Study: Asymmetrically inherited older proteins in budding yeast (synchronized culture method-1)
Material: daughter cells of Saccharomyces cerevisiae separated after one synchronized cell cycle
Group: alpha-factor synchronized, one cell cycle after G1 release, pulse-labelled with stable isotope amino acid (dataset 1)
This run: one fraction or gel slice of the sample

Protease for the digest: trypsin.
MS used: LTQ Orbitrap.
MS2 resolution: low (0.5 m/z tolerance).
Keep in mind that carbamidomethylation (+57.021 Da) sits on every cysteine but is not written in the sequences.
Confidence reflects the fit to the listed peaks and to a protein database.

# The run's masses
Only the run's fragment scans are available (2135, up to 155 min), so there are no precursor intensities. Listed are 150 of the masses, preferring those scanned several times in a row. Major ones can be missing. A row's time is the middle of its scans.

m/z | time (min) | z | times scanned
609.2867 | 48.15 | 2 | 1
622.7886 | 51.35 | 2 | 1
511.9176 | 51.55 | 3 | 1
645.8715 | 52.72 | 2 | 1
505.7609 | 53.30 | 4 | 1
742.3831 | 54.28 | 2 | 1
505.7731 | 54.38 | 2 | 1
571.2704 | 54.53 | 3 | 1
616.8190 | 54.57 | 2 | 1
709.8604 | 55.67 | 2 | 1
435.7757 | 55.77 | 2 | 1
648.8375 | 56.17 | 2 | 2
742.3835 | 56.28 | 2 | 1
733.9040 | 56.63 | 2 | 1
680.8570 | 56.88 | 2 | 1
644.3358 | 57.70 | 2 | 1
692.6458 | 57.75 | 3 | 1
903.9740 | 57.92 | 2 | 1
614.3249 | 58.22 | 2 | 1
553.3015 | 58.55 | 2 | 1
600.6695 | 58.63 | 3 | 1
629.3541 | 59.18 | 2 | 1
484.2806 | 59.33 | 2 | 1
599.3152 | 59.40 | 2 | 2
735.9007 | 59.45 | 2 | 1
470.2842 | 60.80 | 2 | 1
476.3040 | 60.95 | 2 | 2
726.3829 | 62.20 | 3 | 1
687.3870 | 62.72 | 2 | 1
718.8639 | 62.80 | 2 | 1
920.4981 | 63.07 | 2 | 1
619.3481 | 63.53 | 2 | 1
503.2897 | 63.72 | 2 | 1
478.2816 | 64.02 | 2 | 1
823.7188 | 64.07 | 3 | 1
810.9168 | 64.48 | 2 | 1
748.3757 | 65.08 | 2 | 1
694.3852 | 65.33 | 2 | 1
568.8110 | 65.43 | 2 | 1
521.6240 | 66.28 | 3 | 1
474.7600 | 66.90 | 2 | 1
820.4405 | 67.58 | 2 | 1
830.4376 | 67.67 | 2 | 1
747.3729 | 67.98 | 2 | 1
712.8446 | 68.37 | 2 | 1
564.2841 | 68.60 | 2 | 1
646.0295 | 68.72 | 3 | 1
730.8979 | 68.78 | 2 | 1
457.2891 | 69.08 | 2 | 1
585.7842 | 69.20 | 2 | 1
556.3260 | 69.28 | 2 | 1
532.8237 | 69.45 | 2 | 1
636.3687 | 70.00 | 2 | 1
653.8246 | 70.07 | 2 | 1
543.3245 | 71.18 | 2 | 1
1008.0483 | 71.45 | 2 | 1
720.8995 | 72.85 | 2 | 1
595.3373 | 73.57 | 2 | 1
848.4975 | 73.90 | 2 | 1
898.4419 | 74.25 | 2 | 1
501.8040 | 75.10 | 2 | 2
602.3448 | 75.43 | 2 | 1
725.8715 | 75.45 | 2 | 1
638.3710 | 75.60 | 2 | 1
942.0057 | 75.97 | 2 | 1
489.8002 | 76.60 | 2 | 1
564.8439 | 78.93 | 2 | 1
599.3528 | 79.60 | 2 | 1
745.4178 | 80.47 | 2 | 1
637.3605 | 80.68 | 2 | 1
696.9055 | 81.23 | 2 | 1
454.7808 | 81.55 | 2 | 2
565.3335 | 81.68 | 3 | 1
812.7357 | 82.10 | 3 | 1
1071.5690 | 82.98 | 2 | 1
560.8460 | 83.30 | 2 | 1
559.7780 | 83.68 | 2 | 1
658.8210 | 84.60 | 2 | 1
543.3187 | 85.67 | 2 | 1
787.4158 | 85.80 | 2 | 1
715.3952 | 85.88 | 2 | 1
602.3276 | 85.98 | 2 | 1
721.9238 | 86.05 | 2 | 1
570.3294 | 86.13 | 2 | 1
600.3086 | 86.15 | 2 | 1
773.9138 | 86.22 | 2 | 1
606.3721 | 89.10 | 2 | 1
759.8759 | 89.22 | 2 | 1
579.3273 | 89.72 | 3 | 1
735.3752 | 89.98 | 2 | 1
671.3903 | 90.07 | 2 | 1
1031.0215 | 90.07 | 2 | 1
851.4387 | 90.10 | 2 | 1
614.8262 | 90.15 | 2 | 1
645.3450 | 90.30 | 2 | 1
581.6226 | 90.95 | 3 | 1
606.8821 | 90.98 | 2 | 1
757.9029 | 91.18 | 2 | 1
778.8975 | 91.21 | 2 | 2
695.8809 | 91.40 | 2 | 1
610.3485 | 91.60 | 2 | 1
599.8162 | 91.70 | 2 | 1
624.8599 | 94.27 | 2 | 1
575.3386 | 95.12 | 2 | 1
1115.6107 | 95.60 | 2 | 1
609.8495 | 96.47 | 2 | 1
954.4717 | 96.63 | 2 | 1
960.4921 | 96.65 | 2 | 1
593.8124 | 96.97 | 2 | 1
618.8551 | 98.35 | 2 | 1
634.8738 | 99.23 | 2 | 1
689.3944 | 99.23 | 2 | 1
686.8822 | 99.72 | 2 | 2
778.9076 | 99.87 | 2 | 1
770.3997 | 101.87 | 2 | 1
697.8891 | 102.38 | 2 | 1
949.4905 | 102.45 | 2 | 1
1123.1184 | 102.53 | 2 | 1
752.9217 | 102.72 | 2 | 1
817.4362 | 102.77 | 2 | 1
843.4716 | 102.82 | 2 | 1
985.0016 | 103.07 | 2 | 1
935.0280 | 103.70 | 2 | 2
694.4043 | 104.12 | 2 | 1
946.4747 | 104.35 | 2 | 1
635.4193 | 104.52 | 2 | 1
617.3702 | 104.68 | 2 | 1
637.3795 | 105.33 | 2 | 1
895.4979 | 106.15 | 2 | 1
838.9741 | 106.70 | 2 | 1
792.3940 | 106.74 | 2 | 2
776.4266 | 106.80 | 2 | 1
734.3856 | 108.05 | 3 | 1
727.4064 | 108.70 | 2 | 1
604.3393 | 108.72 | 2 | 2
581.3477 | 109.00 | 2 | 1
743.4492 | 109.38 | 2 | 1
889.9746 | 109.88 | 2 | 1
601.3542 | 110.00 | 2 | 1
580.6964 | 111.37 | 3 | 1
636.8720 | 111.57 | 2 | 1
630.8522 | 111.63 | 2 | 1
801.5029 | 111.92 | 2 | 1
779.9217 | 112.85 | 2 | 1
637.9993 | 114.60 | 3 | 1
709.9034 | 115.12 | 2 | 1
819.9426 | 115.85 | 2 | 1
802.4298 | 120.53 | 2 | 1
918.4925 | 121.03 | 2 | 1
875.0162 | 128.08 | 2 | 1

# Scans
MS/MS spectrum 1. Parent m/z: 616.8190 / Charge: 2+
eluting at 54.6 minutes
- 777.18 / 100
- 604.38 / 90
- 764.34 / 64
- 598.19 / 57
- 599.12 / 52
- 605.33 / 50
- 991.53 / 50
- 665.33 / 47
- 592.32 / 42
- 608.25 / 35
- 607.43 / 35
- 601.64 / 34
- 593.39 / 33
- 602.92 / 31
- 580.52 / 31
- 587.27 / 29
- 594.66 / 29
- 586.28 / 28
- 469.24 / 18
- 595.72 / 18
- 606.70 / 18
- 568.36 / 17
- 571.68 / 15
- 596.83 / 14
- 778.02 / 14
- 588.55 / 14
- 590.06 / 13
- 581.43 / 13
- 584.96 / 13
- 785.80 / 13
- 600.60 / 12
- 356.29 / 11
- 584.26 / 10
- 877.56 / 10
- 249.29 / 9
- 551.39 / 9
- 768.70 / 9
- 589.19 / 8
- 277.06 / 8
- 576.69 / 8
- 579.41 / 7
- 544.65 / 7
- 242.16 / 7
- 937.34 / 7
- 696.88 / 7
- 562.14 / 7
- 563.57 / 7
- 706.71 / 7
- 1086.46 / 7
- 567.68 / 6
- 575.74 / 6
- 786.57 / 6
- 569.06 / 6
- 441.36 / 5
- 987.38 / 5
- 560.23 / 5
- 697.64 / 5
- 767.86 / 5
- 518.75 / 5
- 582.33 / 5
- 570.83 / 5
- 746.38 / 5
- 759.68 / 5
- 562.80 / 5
Candidates: {"IQNIVGSCDVK": "99%"}
Identified fragments: b2 at 242.16; b3 at 356.29; a4 at 441.36; b4 at 469.24; b5-NH3 or y10-H2O++ at 551.39; y10++ at 560.23; b5 at 568.36; y5 at 608.25; y6 at 665.33; y7-H2O at 746.38; y7 at 764.34; y8 at 877.56; b9 at 987.38; y9 at 991.53; b10 at 1086.46

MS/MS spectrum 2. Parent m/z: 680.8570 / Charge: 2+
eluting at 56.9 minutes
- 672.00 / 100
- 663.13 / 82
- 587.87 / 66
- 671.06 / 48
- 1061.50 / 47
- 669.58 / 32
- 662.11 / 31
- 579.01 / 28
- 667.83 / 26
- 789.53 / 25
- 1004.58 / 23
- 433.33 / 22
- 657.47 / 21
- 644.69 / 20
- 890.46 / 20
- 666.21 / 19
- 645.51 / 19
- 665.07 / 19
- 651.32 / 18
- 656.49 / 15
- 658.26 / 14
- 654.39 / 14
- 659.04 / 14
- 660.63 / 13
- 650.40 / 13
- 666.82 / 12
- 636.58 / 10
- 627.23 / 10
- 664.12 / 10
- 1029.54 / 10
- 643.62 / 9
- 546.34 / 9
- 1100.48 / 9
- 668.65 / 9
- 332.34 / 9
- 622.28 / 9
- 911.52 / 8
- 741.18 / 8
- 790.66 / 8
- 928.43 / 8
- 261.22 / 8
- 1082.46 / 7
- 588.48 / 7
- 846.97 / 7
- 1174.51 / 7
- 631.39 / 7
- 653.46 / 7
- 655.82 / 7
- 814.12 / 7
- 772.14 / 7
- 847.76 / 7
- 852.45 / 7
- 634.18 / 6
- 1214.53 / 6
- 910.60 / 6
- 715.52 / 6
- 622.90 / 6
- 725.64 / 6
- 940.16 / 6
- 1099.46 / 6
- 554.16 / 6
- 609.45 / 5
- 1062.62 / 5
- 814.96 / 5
Candidates: {"VSIGNTDQLTANK": "99%"}
Identified fragments: y2 at 261.22; y3 at 332.34; y4 at 433.33; y5 at 546.34; y11++ at 587.87; y12++ at 631.39; y6-H2O at 656.49; y6-NH3 at 657.47; precursor-H2O++ at 672.00; y7 at 789.53; y7 isotope at 790.66; y8 at 890.46; b9-H2O at 910.60; b9-NH3 at 911.52; b9 at 928.43; y9 at 1004.58; b10 at 1029.54; y10 at 1061.50; y10 isotope at 1062.62; b11-H2O at 1082.46; b11 at 1100.48; y11 at 1174.51; b12 at 1214.53

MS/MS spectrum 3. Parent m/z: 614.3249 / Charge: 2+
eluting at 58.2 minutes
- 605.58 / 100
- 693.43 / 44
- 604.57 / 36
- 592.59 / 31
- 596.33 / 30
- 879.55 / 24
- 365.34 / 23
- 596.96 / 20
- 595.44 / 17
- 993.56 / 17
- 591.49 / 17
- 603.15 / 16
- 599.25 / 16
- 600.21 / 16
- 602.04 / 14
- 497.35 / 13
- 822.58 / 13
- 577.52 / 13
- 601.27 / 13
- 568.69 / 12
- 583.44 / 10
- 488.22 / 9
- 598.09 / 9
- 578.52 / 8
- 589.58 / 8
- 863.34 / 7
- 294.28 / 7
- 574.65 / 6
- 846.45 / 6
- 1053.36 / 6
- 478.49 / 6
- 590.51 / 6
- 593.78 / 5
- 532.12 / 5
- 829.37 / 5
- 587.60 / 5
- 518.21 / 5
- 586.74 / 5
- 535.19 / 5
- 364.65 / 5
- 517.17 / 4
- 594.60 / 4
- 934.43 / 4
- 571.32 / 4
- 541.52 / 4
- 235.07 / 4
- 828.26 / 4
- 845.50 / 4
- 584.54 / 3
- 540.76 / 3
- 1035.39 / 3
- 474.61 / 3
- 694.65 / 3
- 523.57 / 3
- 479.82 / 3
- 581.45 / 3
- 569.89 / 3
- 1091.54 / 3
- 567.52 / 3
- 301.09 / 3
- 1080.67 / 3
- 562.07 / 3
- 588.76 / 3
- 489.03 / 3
Candidates: {"FSNGETNIALR[Label:13C(6)]": "99%"}
Identified fragments: b2 at 235.07; y2 at 294.28; y3 at 365.34; y4 at 478.49; y9++ at 497.35; b5-H2O at 517.17; b5-NH3 at 518.21; b5 at 535.19; y5 at 592.59; y5 isotope at 593.78; precursor-H2O++ at 605.58; y6 at 693.43; y7 at 822.58; b8-H2O at 845.50; b8-NH3 at 846.45; b8 at 863.34; y8 at 879.55; b9 at 934.43; y9 at 993.56; y10 at 1080.67

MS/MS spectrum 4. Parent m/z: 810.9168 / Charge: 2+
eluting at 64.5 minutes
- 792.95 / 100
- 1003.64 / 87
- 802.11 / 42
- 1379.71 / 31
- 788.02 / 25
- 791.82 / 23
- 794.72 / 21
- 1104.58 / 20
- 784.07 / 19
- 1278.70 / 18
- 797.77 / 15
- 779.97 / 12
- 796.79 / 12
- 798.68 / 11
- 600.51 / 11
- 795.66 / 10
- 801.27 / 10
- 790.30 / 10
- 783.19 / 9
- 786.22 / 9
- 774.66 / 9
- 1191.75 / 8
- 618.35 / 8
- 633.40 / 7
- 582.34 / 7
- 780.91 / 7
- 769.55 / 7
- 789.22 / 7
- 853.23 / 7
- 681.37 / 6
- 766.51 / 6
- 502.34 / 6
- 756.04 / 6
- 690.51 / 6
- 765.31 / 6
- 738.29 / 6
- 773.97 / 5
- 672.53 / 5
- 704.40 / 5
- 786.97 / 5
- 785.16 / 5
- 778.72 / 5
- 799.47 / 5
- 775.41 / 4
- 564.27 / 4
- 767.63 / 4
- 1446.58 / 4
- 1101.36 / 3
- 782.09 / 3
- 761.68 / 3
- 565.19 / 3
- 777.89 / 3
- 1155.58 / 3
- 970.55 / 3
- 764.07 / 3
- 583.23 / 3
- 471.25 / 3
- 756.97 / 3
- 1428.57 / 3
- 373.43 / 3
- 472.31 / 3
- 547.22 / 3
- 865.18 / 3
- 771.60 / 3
Candidates: {"LQTSSTPTTAMEVVR": "99%"}
Identified fragments: y3 at 373.43; y4 at 502.34; b6 at 618.35; y5 at 633.40; y13++ at 690.51; y6 at 704.40; precursor-H2O++ at 802.11; b10-H2O at 970.55; y9 at 1003.64; y10 at 1104.58; y11 at 1191.75; y12 at 1278.70; y13 at 1379.71

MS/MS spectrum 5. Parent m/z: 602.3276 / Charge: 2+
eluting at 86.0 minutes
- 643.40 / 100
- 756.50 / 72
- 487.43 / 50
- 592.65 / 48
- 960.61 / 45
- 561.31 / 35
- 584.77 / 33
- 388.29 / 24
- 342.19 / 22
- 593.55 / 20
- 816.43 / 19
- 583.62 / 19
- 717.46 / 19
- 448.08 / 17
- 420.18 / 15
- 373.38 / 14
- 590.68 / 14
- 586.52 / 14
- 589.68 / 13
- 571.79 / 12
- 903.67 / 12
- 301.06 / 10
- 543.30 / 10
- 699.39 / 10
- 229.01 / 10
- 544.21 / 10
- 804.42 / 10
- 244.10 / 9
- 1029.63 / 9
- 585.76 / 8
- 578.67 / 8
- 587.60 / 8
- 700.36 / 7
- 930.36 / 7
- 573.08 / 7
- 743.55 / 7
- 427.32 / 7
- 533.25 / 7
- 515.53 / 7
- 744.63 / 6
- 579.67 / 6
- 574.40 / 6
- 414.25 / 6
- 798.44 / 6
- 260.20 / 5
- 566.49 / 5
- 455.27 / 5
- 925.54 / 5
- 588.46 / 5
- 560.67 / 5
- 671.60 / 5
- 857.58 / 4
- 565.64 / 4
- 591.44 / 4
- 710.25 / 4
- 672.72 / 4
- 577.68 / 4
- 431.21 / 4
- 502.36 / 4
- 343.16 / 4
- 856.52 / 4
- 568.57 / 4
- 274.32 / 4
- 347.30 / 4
Candidates: {"DQGFLGVVNVR": "99%"}
Identified fragments: b2 at 244.10; y2 at 274.32; b3 at 301.06; y3 at 388.29; a4 at 420.18; b4-NH3 at 431.21; b4 at 448.08; y4 at 487.43; b5-H2O at 543.30; b5 at 561.31; y5 at 586.52; y6 at 643.40; b7-H2O at 699.39; b7 at 717.46; y7 at 756.50; b8-H2O at 798.44; b8 at 816.43; y8 at 903.67; y9 at 960.61; b10 at 1029.63

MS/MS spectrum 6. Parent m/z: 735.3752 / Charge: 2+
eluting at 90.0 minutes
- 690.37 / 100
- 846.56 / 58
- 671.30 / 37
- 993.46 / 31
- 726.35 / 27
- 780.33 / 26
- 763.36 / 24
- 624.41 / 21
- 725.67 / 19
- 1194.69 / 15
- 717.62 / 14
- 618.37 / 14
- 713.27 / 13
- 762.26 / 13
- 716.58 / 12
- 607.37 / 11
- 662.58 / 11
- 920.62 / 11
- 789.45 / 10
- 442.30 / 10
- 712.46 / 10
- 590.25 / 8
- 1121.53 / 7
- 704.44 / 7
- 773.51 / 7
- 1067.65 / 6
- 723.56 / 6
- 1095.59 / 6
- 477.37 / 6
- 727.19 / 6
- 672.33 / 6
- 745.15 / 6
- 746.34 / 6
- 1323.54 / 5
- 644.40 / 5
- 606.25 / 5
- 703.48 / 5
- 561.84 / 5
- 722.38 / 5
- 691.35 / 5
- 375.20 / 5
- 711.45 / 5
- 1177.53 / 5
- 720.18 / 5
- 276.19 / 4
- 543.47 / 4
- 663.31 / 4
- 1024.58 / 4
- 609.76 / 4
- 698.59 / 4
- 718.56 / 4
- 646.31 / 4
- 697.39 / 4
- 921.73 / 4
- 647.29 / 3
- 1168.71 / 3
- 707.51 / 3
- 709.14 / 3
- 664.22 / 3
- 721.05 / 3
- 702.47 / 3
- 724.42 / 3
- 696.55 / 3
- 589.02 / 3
Candidates: {"SFNQFGVPFAVEK": "99%"}
Identified fragments: y2 at 276.19; y3 at 375.20; b4 at 477.37; b5-H2O at 606.25; b5-NH3 at 607.37; y11++ at 618.37; b5 at 624.41; b6-H2O at 663.31; y6 at 690.37; y6 isotope at 691.35; precursor-H2O++ at 726.35; b7-H2O at 762.26; b7-NH3 at 763.36; b7 at 780.33; y7 at 789.45; y8 at 846.56; y9 at 993.46; b9 at 1024.58; b10 at 1095.59; y10 at 1121.53; b11-NH3 at 1177.53; b11 at 1194.69; b12 at 1323.54

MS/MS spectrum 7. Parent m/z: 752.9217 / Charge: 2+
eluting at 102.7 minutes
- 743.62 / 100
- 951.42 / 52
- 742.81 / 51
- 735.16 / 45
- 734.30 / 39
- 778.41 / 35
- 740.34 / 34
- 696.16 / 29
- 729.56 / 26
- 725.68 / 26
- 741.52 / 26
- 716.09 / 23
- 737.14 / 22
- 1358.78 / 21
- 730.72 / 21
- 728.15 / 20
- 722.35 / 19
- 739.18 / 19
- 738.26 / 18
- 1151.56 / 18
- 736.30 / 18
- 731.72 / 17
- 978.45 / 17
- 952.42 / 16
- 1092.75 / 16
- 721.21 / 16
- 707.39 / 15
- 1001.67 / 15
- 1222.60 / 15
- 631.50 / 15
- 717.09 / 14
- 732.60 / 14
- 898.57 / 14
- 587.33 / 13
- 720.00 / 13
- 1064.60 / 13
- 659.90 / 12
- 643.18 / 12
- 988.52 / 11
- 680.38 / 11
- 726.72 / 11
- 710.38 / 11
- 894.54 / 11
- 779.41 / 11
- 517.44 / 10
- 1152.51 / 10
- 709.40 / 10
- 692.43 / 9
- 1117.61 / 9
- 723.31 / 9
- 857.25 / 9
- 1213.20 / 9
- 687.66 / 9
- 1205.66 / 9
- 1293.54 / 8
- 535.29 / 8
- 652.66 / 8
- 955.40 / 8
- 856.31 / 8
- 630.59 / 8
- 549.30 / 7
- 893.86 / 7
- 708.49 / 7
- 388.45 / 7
Candidates: {"SVILNSLFNEIQK": "99%"}
Identified fragments: y3 at 388.45; y4 at 517.44; y5 at 631.50; y11++ at 659.90; b7-H2O or y12++ at 709.40; b7-NH3 at 710.38; precursor-H2O++ at 743.62; y6 at 778.41; y6 isotope at 779.41; b8-H2O at 856.31; y8 at 978.45; b9 at 988.52; y9 at 1092.75; b10 at 1117.61; y10 at 1205.66; b12 at 1358.78

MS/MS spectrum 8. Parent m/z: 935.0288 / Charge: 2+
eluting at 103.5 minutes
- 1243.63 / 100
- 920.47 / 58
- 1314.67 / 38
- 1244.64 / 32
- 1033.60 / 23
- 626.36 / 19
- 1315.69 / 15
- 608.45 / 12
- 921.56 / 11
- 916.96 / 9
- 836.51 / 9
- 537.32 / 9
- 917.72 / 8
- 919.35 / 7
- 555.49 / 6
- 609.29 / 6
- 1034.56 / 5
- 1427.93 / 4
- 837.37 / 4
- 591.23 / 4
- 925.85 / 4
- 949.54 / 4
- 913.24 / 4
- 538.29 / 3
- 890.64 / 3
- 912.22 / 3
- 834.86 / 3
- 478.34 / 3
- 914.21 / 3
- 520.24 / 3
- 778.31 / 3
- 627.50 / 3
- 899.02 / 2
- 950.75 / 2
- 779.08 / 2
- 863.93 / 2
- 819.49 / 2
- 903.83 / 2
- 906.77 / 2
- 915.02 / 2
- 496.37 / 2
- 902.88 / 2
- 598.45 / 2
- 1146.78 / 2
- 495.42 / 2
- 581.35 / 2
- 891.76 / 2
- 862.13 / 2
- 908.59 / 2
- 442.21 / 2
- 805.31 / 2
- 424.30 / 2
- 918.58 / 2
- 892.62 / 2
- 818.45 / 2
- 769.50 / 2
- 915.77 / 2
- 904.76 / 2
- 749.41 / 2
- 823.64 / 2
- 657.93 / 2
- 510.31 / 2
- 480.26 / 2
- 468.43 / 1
Candidates: {"SILQIAPILPGQQFTDK": "99%"}
Identified fragments: b5-H2O at 537.32; a6 at 598.45; b6-H2O at 608.45; b6 at 626.36; b6 isotope at 627.50; b8-NH3 at 819.49; y15++ at 834.86; b8 at 836.51; b8 isotope at 837.37; y8 at 920.47; y8 isotope at 921.56; b9 at 949.54; y9 at 1033.60; y9 isotope at 1034.56; y11 at 1243.63; y11 isotope at 1244.64; y12 at 1314.67; y12 isotope at 1315.69

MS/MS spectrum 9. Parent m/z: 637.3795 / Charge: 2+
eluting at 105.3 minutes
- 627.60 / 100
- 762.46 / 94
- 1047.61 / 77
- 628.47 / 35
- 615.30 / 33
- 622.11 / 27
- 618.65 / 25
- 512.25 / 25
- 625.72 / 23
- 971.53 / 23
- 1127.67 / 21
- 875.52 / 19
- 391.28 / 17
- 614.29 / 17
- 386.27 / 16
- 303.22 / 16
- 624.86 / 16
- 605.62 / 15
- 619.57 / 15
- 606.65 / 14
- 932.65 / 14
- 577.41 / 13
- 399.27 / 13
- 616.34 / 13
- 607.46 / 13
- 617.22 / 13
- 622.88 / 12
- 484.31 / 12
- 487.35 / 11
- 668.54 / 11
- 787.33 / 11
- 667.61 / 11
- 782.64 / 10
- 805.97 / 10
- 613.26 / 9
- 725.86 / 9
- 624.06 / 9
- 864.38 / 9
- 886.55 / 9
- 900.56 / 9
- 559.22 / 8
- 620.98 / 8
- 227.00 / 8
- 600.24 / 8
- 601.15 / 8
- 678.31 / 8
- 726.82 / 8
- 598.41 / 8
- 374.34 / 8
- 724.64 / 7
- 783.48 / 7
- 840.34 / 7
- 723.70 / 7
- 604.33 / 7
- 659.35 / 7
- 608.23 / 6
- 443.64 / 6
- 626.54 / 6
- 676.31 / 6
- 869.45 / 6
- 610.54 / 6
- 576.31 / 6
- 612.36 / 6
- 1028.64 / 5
Candidates: {"ILDGIFQIAGVK": "99%"}
Identified fragments: y3 at 303.22; y4 at 374.34; b4 at 399.27; a5 at 484.31; y5 at 487.35; b5 at 512.25; y6-NH3 at 598.41; y6 at 615.30; y6 isotope at 616.34; b6 at 659.35; y7 at 762.46; b7 at 787.33; y8 at 875.52; b8 at 900.56; y9 at 932.65; b9 at 971.53; b10 at 1028.64; y10 at 1047.61; b11 at 1127.67

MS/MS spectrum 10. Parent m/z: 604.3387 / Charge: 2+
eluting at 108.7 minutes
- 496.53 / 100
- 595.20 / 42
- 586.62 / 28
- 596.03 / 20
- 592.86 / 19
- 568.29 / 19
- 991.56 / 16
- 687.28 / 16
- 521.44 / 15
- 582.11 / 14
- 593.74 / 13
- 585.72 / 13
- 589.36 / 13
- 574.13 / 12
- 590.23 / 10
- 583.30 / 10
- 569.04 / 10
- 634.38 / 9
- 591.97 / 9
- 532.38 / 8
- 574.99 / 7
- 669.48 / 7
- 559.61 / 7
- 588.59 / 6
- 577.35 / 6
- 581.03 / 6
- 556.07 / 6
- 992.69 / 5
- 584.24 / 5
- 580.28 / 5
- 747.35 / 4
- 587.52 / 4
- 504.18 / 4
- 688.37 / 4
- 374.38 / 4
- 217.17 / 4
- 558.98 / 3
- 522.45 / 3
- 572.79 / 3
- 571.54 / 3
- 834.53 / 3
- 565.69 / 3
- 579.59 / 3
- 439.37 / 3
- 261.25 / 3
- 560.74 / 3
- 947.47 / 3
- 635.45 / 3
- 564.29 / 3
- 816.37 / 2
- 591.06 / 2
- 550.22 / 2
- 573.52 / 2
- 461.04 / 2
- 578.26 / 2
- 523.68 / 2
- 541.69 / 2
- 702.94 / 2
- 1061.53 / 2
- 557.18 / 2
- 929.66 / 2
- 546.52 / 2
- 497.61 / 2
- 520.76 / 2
Candidates: {"DTPFILFLNK": "99%"}
Identified fragments: b2 at 217.17; y2 at 261.25; b4 at 461.04; y8++ at 496.53; y4-NH3 at 504.18; y4 at 521.44; y4 isotope at 522.45; b5 at 574.13; precursor-H2O++ at 595.20; y5 at 634.38; y5 isotope at 635.45; b6-H2O at 669.48; b6 at 687.28; b6 isotope at 688.37; y6 at 747.35; b7-H2O at 816.37; b7 at 834.53; b8 at 947.47; y8 at 991.56; y8 isotope at 992.69; b9 at 1061.53

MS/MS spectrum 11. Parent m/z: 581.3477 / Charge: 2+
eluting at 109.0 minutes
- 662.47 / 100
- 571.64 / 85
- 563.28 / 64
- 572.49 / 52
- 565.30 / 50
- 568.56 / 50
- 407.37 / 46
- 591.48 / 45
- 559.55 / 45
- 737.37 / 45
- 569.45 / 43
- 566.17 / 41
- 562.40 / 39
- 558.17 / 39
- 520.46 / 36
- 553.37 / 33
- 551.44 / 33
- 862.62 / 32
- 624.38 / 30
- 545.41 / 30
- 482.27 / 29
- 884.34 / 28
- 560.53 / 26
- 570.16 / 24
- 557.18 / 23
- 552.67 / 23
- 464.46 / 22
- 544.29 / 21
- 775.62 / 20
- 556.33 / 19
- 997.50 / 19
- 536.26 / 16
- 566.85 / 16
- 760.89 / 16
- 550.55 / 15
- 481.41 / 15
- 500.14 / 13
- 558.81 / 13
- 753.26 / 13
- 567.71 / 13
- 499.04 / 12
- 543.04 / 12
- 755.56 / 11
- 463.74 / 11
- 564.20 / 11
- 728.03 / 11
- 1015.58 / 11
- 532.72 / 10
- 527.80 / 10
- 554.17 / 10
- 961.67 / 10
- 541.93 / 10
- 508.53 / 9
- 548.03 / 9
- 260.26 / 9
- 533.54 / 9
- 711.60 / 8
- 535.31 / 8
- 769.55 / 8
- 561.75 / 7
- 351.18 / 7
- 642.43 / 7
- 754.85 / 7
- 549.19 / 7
Candidates: {"EAVSLAALFLK": "99%"}
Identified fragments: y2 at 260.26; y3 at 407.37; y9++ at 481.41; b5-H2O at 482.27; y4 at 520.46; b6-H2O at 553.37; y5 at 591.48; b7-H2O at 624.38; b7 at 642.43; y6 at 662.47; b8 at 755.56; y7 at 775.62; y8 at 862.62; y9 at 961.67; b10 at 1015.58

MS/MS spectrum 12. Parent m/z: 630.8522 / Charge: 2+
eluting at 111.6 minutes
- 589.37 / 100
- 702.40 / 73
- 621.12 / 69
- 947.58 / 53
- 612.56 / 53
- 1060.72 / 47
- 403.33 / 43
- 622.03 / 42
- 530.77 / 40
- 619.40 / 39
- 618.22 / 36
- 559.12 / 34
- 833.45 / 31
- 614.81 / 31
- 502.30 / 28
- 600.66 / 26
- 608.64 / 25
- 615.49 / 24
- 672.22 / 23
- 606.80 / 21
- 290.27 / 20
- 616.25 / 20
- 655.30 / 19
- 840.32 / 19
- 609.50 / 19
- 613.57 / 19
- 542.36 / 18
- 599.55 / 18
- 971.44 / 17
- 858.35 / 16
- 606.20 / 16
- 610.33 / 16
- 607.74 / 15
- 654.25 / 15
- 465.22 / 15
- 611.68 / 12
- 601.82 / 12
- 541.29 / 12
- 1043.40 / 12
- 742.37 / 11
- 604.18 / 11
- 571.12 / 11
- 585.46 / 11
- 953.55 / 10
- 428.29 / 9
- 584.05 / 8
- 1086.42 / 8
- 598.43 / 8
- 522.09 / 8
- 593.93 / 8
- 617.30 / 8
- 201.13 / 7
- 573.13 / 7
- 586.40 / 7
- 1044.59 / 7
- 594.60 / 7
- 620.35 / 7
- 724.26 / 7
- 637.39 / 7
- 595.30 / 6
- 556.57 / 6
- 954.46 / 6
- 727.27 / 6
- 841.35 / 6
Candidates: {"SILNMLSVIDR": "99%"}
Identified fragments: b2 at 201.13; y2 at 290.27; y3 at 403.33; b4 at 428.29; y4 at 502.30; y9++ at 530.77; b5-H2O at 541.29; b5-NH3 at 542.36; b5 at 559.12; y5 at 589.37; b6-H2O at 654.25; b6-NH3 at 655.30; b6 at 672.22; y6 at 702.40; b7-NH3 at 742.37; y7 at 833.45; b8 at 858.35; y8 at 947.58; b9-H2O at 953.55; b9 at 971.44; y9 at 1060.72; b10 at 1086.42

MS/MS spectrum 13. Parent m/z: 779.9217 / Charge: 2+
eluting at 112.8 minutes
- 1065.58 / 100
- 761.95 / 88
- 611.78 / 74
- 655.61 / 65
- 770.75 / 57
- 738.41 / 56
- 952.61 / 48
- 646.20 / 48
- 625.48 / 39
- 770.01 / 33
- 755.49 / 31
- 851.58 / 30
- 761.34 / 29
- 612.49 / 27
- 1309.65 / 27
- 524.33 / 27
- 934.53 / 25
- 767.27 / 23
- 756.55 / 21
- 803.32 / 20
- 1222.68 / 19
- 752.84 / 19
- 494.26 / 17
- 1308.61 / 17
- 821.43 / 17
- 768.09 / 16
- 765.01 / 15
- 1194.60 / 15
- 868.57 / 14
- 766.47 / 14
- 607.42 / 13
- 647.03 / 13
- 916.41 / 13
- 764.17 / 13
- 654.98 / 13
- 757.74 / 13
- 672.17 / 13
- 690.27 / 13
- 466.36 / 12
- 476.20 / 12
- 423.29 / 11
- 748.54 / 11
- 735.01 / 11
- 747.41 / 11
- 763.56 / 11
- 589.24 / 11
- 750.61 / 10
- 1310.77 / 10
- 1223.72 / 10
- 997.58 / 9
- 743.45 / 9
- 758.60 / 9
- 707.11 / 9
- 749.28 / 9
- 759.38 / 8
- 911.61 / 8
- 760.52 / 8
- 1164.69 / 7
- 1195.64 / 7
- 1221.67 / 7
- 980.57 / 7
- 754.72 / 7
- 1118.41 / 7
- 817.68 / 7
Candidates: {"YSSGVITLLTTFEK": "99%"}
Identified fragments: y3 at 423.29; b5-H2O at 476.20; b5 at 494.26; y4 at 524.33; b6-H2O at 589.24; b6 at 607.42; y11++ at 611.78; y5 at 625.48; y12++ at 654.98; b7-H2O at 690.27; y6 at 738.41; precursor-H2O++ at 770.75; b8 at 821.43; y7 at 851.58; b9 at 934.53; y8 at 952.61; y9 at 1065.58; y10 at 1164.69; y11 at 1221.67

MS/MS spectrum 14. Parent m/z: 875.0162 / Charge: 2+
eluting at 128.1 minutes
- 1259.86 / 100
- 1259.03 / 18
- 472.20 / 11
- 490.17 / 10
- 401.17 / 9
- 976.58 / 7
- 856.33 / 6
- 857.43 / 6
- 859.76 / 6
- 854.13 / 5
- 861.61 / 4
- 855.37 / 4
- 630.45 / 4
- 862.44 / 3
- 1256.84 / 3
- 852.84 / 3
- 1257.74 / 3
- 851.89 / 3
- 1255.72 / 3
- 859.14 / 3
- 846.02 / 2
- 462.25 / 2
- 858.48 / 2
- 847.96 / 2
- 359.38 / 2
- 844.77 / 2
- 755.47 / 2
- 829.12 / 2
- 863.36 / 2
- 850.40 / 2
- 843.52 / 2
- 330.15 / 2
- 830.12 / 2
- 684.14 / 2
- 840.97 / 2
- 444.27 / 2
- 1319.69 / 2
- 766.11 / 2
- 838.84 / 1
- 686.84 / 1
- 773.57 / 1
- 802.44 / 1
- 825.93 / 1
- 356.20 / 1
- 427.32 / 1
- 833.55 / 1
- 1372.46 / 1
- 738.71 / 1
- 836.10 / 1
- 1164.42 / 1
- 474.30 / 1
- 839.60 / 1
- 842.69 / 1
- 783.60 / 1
Candidates: {"FAASIPSVVNVLDAVIK[Label:13C(6)]": "75%"}
Identified fragments: a5 at 462.25; b5-H2O at 472.20; b5 at 490.17; y12++ at 630.45; b8-H2O at 755.47; y9 at 976.58; y12 at 1259.86

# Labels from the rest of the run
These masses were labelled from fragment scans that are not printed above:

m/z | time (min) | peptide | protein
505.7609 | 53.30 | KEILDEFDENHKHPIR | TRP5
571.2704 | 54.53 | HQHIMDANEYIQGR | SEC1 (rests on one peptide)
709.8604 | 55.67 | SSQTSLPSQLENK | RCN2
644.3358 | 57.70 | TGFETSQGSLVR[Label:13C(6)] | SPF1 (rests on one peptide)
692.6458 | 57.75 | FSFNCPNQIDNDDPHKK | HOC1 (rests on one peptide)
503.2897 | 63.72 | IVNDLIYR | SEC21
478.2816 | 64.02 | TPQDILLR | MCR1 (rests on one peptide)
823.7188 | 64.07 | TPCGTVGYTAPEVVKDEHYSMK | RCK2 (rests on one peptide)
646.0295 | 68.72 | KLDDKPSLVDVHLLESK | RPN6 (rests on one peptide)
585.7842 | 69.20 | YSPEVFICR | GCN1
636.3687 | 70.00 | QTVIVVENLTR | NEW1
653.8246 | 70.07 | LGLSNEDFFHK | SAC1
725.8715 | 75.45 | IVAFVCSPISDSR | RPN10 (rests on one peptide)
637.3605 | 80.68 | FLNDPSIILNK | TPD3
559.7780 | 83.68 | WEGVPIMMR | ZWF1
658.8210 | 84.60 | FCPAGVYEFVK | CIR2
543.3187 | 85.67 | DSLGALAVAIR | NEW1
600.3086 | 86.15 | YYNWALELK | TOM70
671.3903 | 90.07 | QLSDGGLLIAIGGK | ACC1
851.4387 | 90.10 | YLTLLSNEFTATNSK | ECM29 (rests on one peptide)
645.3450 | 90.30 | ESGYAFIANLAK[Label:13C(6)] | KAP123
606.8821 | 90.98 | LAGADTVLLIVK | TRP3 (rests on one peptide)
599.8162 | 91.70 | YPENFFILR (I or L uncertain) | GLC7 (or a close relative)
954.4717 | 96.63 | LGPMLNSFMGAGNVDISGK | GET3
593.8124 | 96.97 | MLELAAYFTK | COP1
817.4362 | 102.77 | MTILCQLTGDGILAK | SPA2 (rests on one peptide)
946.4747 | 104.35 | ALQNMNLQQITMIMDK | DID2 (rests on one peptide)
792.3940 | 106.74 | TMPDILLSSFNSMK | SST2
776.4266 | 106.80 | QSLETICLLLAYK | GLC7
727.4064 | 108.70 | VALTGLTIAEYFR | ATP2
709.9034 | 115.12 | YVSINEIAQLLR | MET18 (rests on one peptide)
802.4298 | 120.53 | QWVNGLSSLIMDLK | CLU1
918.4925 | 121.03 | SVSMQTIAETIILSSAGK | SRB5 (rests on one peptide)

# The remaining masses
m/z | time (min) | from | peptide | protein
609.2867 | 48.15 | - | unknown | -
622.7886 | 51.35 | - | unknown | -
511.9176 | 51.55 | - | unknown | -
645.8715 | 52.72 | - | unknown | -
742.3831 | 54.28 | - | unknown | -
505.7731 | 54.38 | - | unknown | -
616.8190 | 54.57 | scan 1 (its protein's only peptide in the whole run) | IQNIVGSCDVK | SPT15 (rests on one peptide)
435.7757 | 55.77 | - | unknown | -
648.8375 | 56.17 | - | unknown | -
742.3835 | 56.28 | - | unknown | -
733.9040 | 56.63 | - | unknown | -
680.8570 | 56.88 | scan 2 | VSIGNTDQLTANK | DBP3
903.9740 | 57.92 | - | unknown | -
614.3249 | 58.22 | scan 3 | FSNGETNIALR[Label:13C(6)] | PRS5
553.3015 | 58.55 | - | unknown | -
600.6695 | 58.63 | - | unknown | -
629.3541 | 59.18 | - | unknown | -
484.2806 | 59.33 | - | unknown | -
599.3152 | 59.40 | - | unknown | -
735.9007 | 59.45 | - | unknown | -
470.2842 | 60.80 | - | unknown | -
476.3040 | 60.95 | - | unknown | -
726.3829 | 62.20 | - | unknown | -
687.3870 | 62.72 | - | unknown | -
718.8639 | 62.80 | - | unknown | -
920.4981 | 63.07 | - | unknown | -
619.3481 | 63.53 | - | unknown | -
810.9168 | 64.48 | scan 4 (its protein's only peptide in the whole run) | LQTSSTPTTAMEVVR | YMC1 (rests on one peptide)
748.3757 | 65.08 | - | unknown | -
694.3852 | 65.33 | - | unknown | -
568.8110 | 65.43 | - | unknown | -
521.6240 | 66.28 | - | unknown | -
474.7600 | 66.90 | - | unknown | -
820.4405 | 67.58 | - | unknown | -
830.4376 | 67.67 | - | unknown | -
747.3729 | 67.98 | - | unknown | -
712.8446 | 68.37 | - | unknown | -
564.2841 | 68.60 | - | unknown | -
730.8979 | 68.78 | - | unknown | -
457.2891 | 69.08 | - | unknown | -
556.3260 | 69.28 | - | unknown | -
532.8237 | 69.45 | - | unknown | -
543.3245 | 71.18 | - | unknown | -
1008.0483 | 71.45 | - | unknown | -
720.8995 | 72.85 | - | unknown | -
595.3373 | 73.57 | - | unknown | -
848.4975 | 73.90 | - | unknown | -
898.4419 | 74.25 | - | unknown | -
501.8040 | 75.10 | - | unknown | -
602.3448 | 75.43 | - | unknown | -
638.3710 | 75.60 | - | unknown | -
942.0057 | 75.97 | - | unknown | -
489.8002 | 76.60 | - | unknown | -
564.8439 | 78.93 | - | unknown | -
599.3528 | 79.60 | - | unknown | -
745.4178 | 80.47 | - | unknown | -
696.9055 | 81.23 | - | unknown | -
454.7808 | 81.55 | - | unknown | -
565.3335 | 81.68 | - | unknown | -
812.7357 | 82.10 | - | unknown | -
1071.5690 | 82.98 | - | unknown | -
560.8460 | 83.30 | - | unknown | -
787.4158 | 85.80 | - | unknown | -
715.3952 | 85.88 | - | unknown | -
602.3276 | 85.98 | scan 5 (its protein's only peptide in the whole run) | DQGFLGVVNVR | RSP5 (rests on one peptide)
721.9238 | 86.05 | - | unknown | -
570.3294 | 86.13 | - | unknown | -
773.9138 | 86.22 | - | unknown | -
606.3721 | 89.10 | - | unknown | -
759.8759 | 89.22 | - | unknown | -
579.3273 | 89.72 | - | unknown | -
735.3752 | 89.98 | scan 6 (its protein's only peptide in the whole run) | SFNQFGVPFAVEK | CTF4 (rests on one peptide)
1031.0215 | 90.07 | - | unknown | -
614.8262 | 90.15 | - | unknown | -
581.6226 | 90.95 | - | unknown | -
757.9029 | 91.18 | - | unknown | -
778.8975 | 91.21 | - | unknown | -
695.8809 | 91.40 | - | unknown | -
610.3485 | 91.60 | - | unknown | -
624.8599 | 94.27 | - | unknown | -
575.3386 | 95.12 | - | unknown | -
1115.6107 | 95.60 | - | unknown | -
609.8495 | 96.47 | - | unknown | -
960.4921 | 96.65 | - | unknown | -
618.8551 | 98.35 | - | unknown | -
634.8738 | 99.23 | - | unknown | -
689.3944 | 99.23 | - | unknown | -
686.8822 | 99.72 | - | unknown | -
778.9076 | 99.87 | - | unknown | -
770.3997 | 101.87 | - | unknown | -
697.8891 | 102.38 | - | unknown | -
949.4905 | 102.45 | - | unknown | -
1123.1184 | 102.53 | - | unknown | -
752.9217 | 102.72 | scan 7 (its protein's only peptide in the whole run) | SVILNSLFNEIQK | YPL245W (rests on one peptide)
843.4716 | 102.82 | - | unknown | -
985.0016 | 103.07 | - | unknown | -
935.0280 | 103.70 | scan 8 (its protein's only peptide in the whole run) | SILQIAPILPGQQFTDK | OSH6 (rests on one peptide)
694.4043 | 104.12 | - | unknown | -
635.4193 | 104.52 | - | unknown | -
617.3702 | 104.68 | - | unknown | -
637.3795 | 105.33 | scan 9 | ILDGIFQIAGVK | HTS1
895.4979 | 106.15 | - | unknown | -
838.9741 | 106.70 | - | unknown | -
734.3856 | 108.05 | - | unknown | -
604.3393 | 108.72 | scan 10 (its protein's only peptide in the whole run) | DTPFILFLNK | GPA1 (rests on one peptide)
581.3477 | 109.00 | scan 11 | EAVSLAALFLK | SST2
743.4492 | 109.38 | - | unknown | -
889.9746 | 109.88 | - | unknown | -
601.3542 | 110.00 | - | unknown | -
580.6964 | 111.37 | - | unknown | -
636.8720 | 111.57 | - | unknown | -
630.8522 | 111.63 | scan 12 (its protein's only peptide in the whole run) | SILNMLSVIDR | CNS1 (rests on one peptide)
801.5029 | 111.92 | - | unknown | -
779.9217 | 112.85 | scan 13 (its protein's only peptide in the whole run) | YSSGVITLLTTFEK | SVL3 (rests on one peptide)
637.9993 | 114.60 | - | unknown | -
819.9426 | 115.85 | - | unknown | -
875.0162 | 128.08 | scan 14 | FAASIPSVVNVLDAVIK[Label:13C(6)] (uncertain) | KAP123, if the peptide is right

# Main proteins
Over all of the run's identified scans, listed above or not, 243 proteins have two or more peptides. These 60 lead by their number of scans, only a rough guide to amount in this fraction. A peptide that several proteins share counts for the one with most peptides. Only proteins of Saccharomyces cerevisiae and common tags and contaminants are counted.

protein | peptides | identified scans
Phosphoglycerate kinase (PGK1, P00560) | 4 | 16
Fatty acid synthase subunit alpha (FAS2, P19097) | 11 | 14
Elongation factor 2 (EFT1, P32324) | 7 | 13
Acetyl-CoA carboxylase (ACC1, Q00955) | 10 | 12
Pyruvate kinase 1 (CDC19, P00549) | 6 | 12
Importin subunit beta-4 (KAP123, P40069) | 9 | 10
Elongation factor 3A (YEF3, P16521) | 5 | 10
Enolase 2 (ENO2, P00925) | 4 | 10
Cystathionine beta-synthase (CYS4, P32582) | 6 | 9
Ribosome-associated molecular chaperone SSB2 (SSB2, P40150) | 6 | 9
Heat shock protein SSA1 (SSA1, P10591) | 6 | 9
Hexokinase-2 (HXK2, P04807) | 5 | 9
Glucose-6-phosphate isomerase (PGI1, P12709) | 5 | 9
Fructose-bisphosphate aldolase (FBA1, P14540) | 3 | 9
3-isopropylmalate dehydratase (LEU1, P07264) | 6 | 8
Pyruvate decarboxylase isozyme 1 (PDC1, P06169) | 3 | 8
Large ribosomal subunit protein uL14A (RPL23A, P0CX41) | 2 | 8
Multifunctional protein URA2 (URA2, P07259) | 7 | 7
ATP synthase subunit beta, mitochondrial (ATP2, P00830) | 7 | 7
Fatty acid synthase subunit beta (FAS1, P07149) | 6 | 7
Large ribosomal subunit protein uL29A (RPL35A, P0CX84) | 3 | 7
ATP-dependent 6-phosphofructokinase subunit alpha (PFK1, P16861) | 6 | 6
V-type proton ATPase catalytic subunit A (VMA1, P17255) | 6 | 6
Import motor subunit, mitochondrial (SSC1, P0CS90) | 6 | 6
Protein SCP160 (SCP160, P06105) | 6 | 6
ATP-dependent 6-phosphofructokinase subunit beta (PFK2, P16862) | 5 | 6
Lysine--tRNA ligase, cytoplasmic (KRS1, P15180) | 5 | 6
5-methyltetrahydropteroyltriglutamate--homocysteine methyltransferase (MET6, P05694) | 5 | 6
Leucine--tRNA ligase, cytoplasmic (CDC60, P26637) | 5 | 6
S-adenosylmethionine synthase 2 (SAM2, P19358) | 4 | 6
ATP-dependent molecular chaperone HSP82 (HSP82, P02829) (or a close relative) | 4 | 6
Large ribosomal subunit protein uL22A (RPL17A, P05740) | 3 | 6
eIF-2-alpha kinase activator GCN1 (GCN1, P33892) | 5 | 5
ATP-dependent RNA helicase DED1 (DED1, P06634) | 5 | 5
Transketolase 1 (TKL1, P23254) | 5 | 5
Dihydroxy-acid dehydratase, mitochondrial (ILV3, P39522) | 5 | 5
Elongation factor 1-alpha (TEF1, P02994) | 4 | 5
Saccharopepsin (PEP4, P07267) | 4 | 5
Glucose-6-phosphate 1-dehydrogenase (ZWF1, P11412) | 4 | 5
Heat shock protein homolog SSE1 (SSE1, P32589) | 4 | 5
Aconitate hydratase, mitochondrial (ACO1, P19414) | 4 | 5
Homoserine dehydrogenase (HOM6, P31116) | 4 | 5
Ketol-acid reductoisomerase, mitochondrial (ILV5, P06168) | 4 | 5
Glycerol-3-phosphate dehydrogenase [NAD(+)] 1 (GPD1, Q00055) | 4 | 5
[NU+] prion formation protein 1 (NEW1, Q08972) | 4 | 5
ABC transporter ATP-binding protein ARB1 (ARB1, P40024) | 4 | 5
NADP-specific glutamate dehydrogenase 1 (GDH1, P07262) | 4 | 5
Trypsin (P00761, Sus scrofa), a common contaminant | 4 | 5
Phosphatidylinositol-3-phosphatase SAC1 (SAC1, P32368) | 3 | 5
Ribosome-associated complex subunit SSZ1 (SSZ1, P38788) | 3 | 5
Alcohol dehydrogenase 1 (ADH1, P00330) | 3 | 5
Large ribosomal subunit protein uL3 (RPL3, P14126) | 3 | 5
Magnesium-activated aldehyde dehydrogenase, cytosolic (ALD6, P54115) | 3 | 5
Eukaryotic translation initiation factor 3 subunit I (TIF34, P40217) | 2 | 5
Large ribosomal subunit protein uL4A (RPL4A, P10664) (or a close relative) | 2 | 5
DNA-directed RNA polymerase I subunit RPA190 (RPA190, P10964) | 4 | 4
Coatomer subunit alpha (COP1, P53622) | 4 | 4
Nuclear segregation protein BFR1 (BFR1, P38934) | 4 | 4
T-complex protein 1 subunit beta (CCT2, P39076) | 4 | 4
Coatomer subunit beta' (SEC27, P41811) | 4 | 4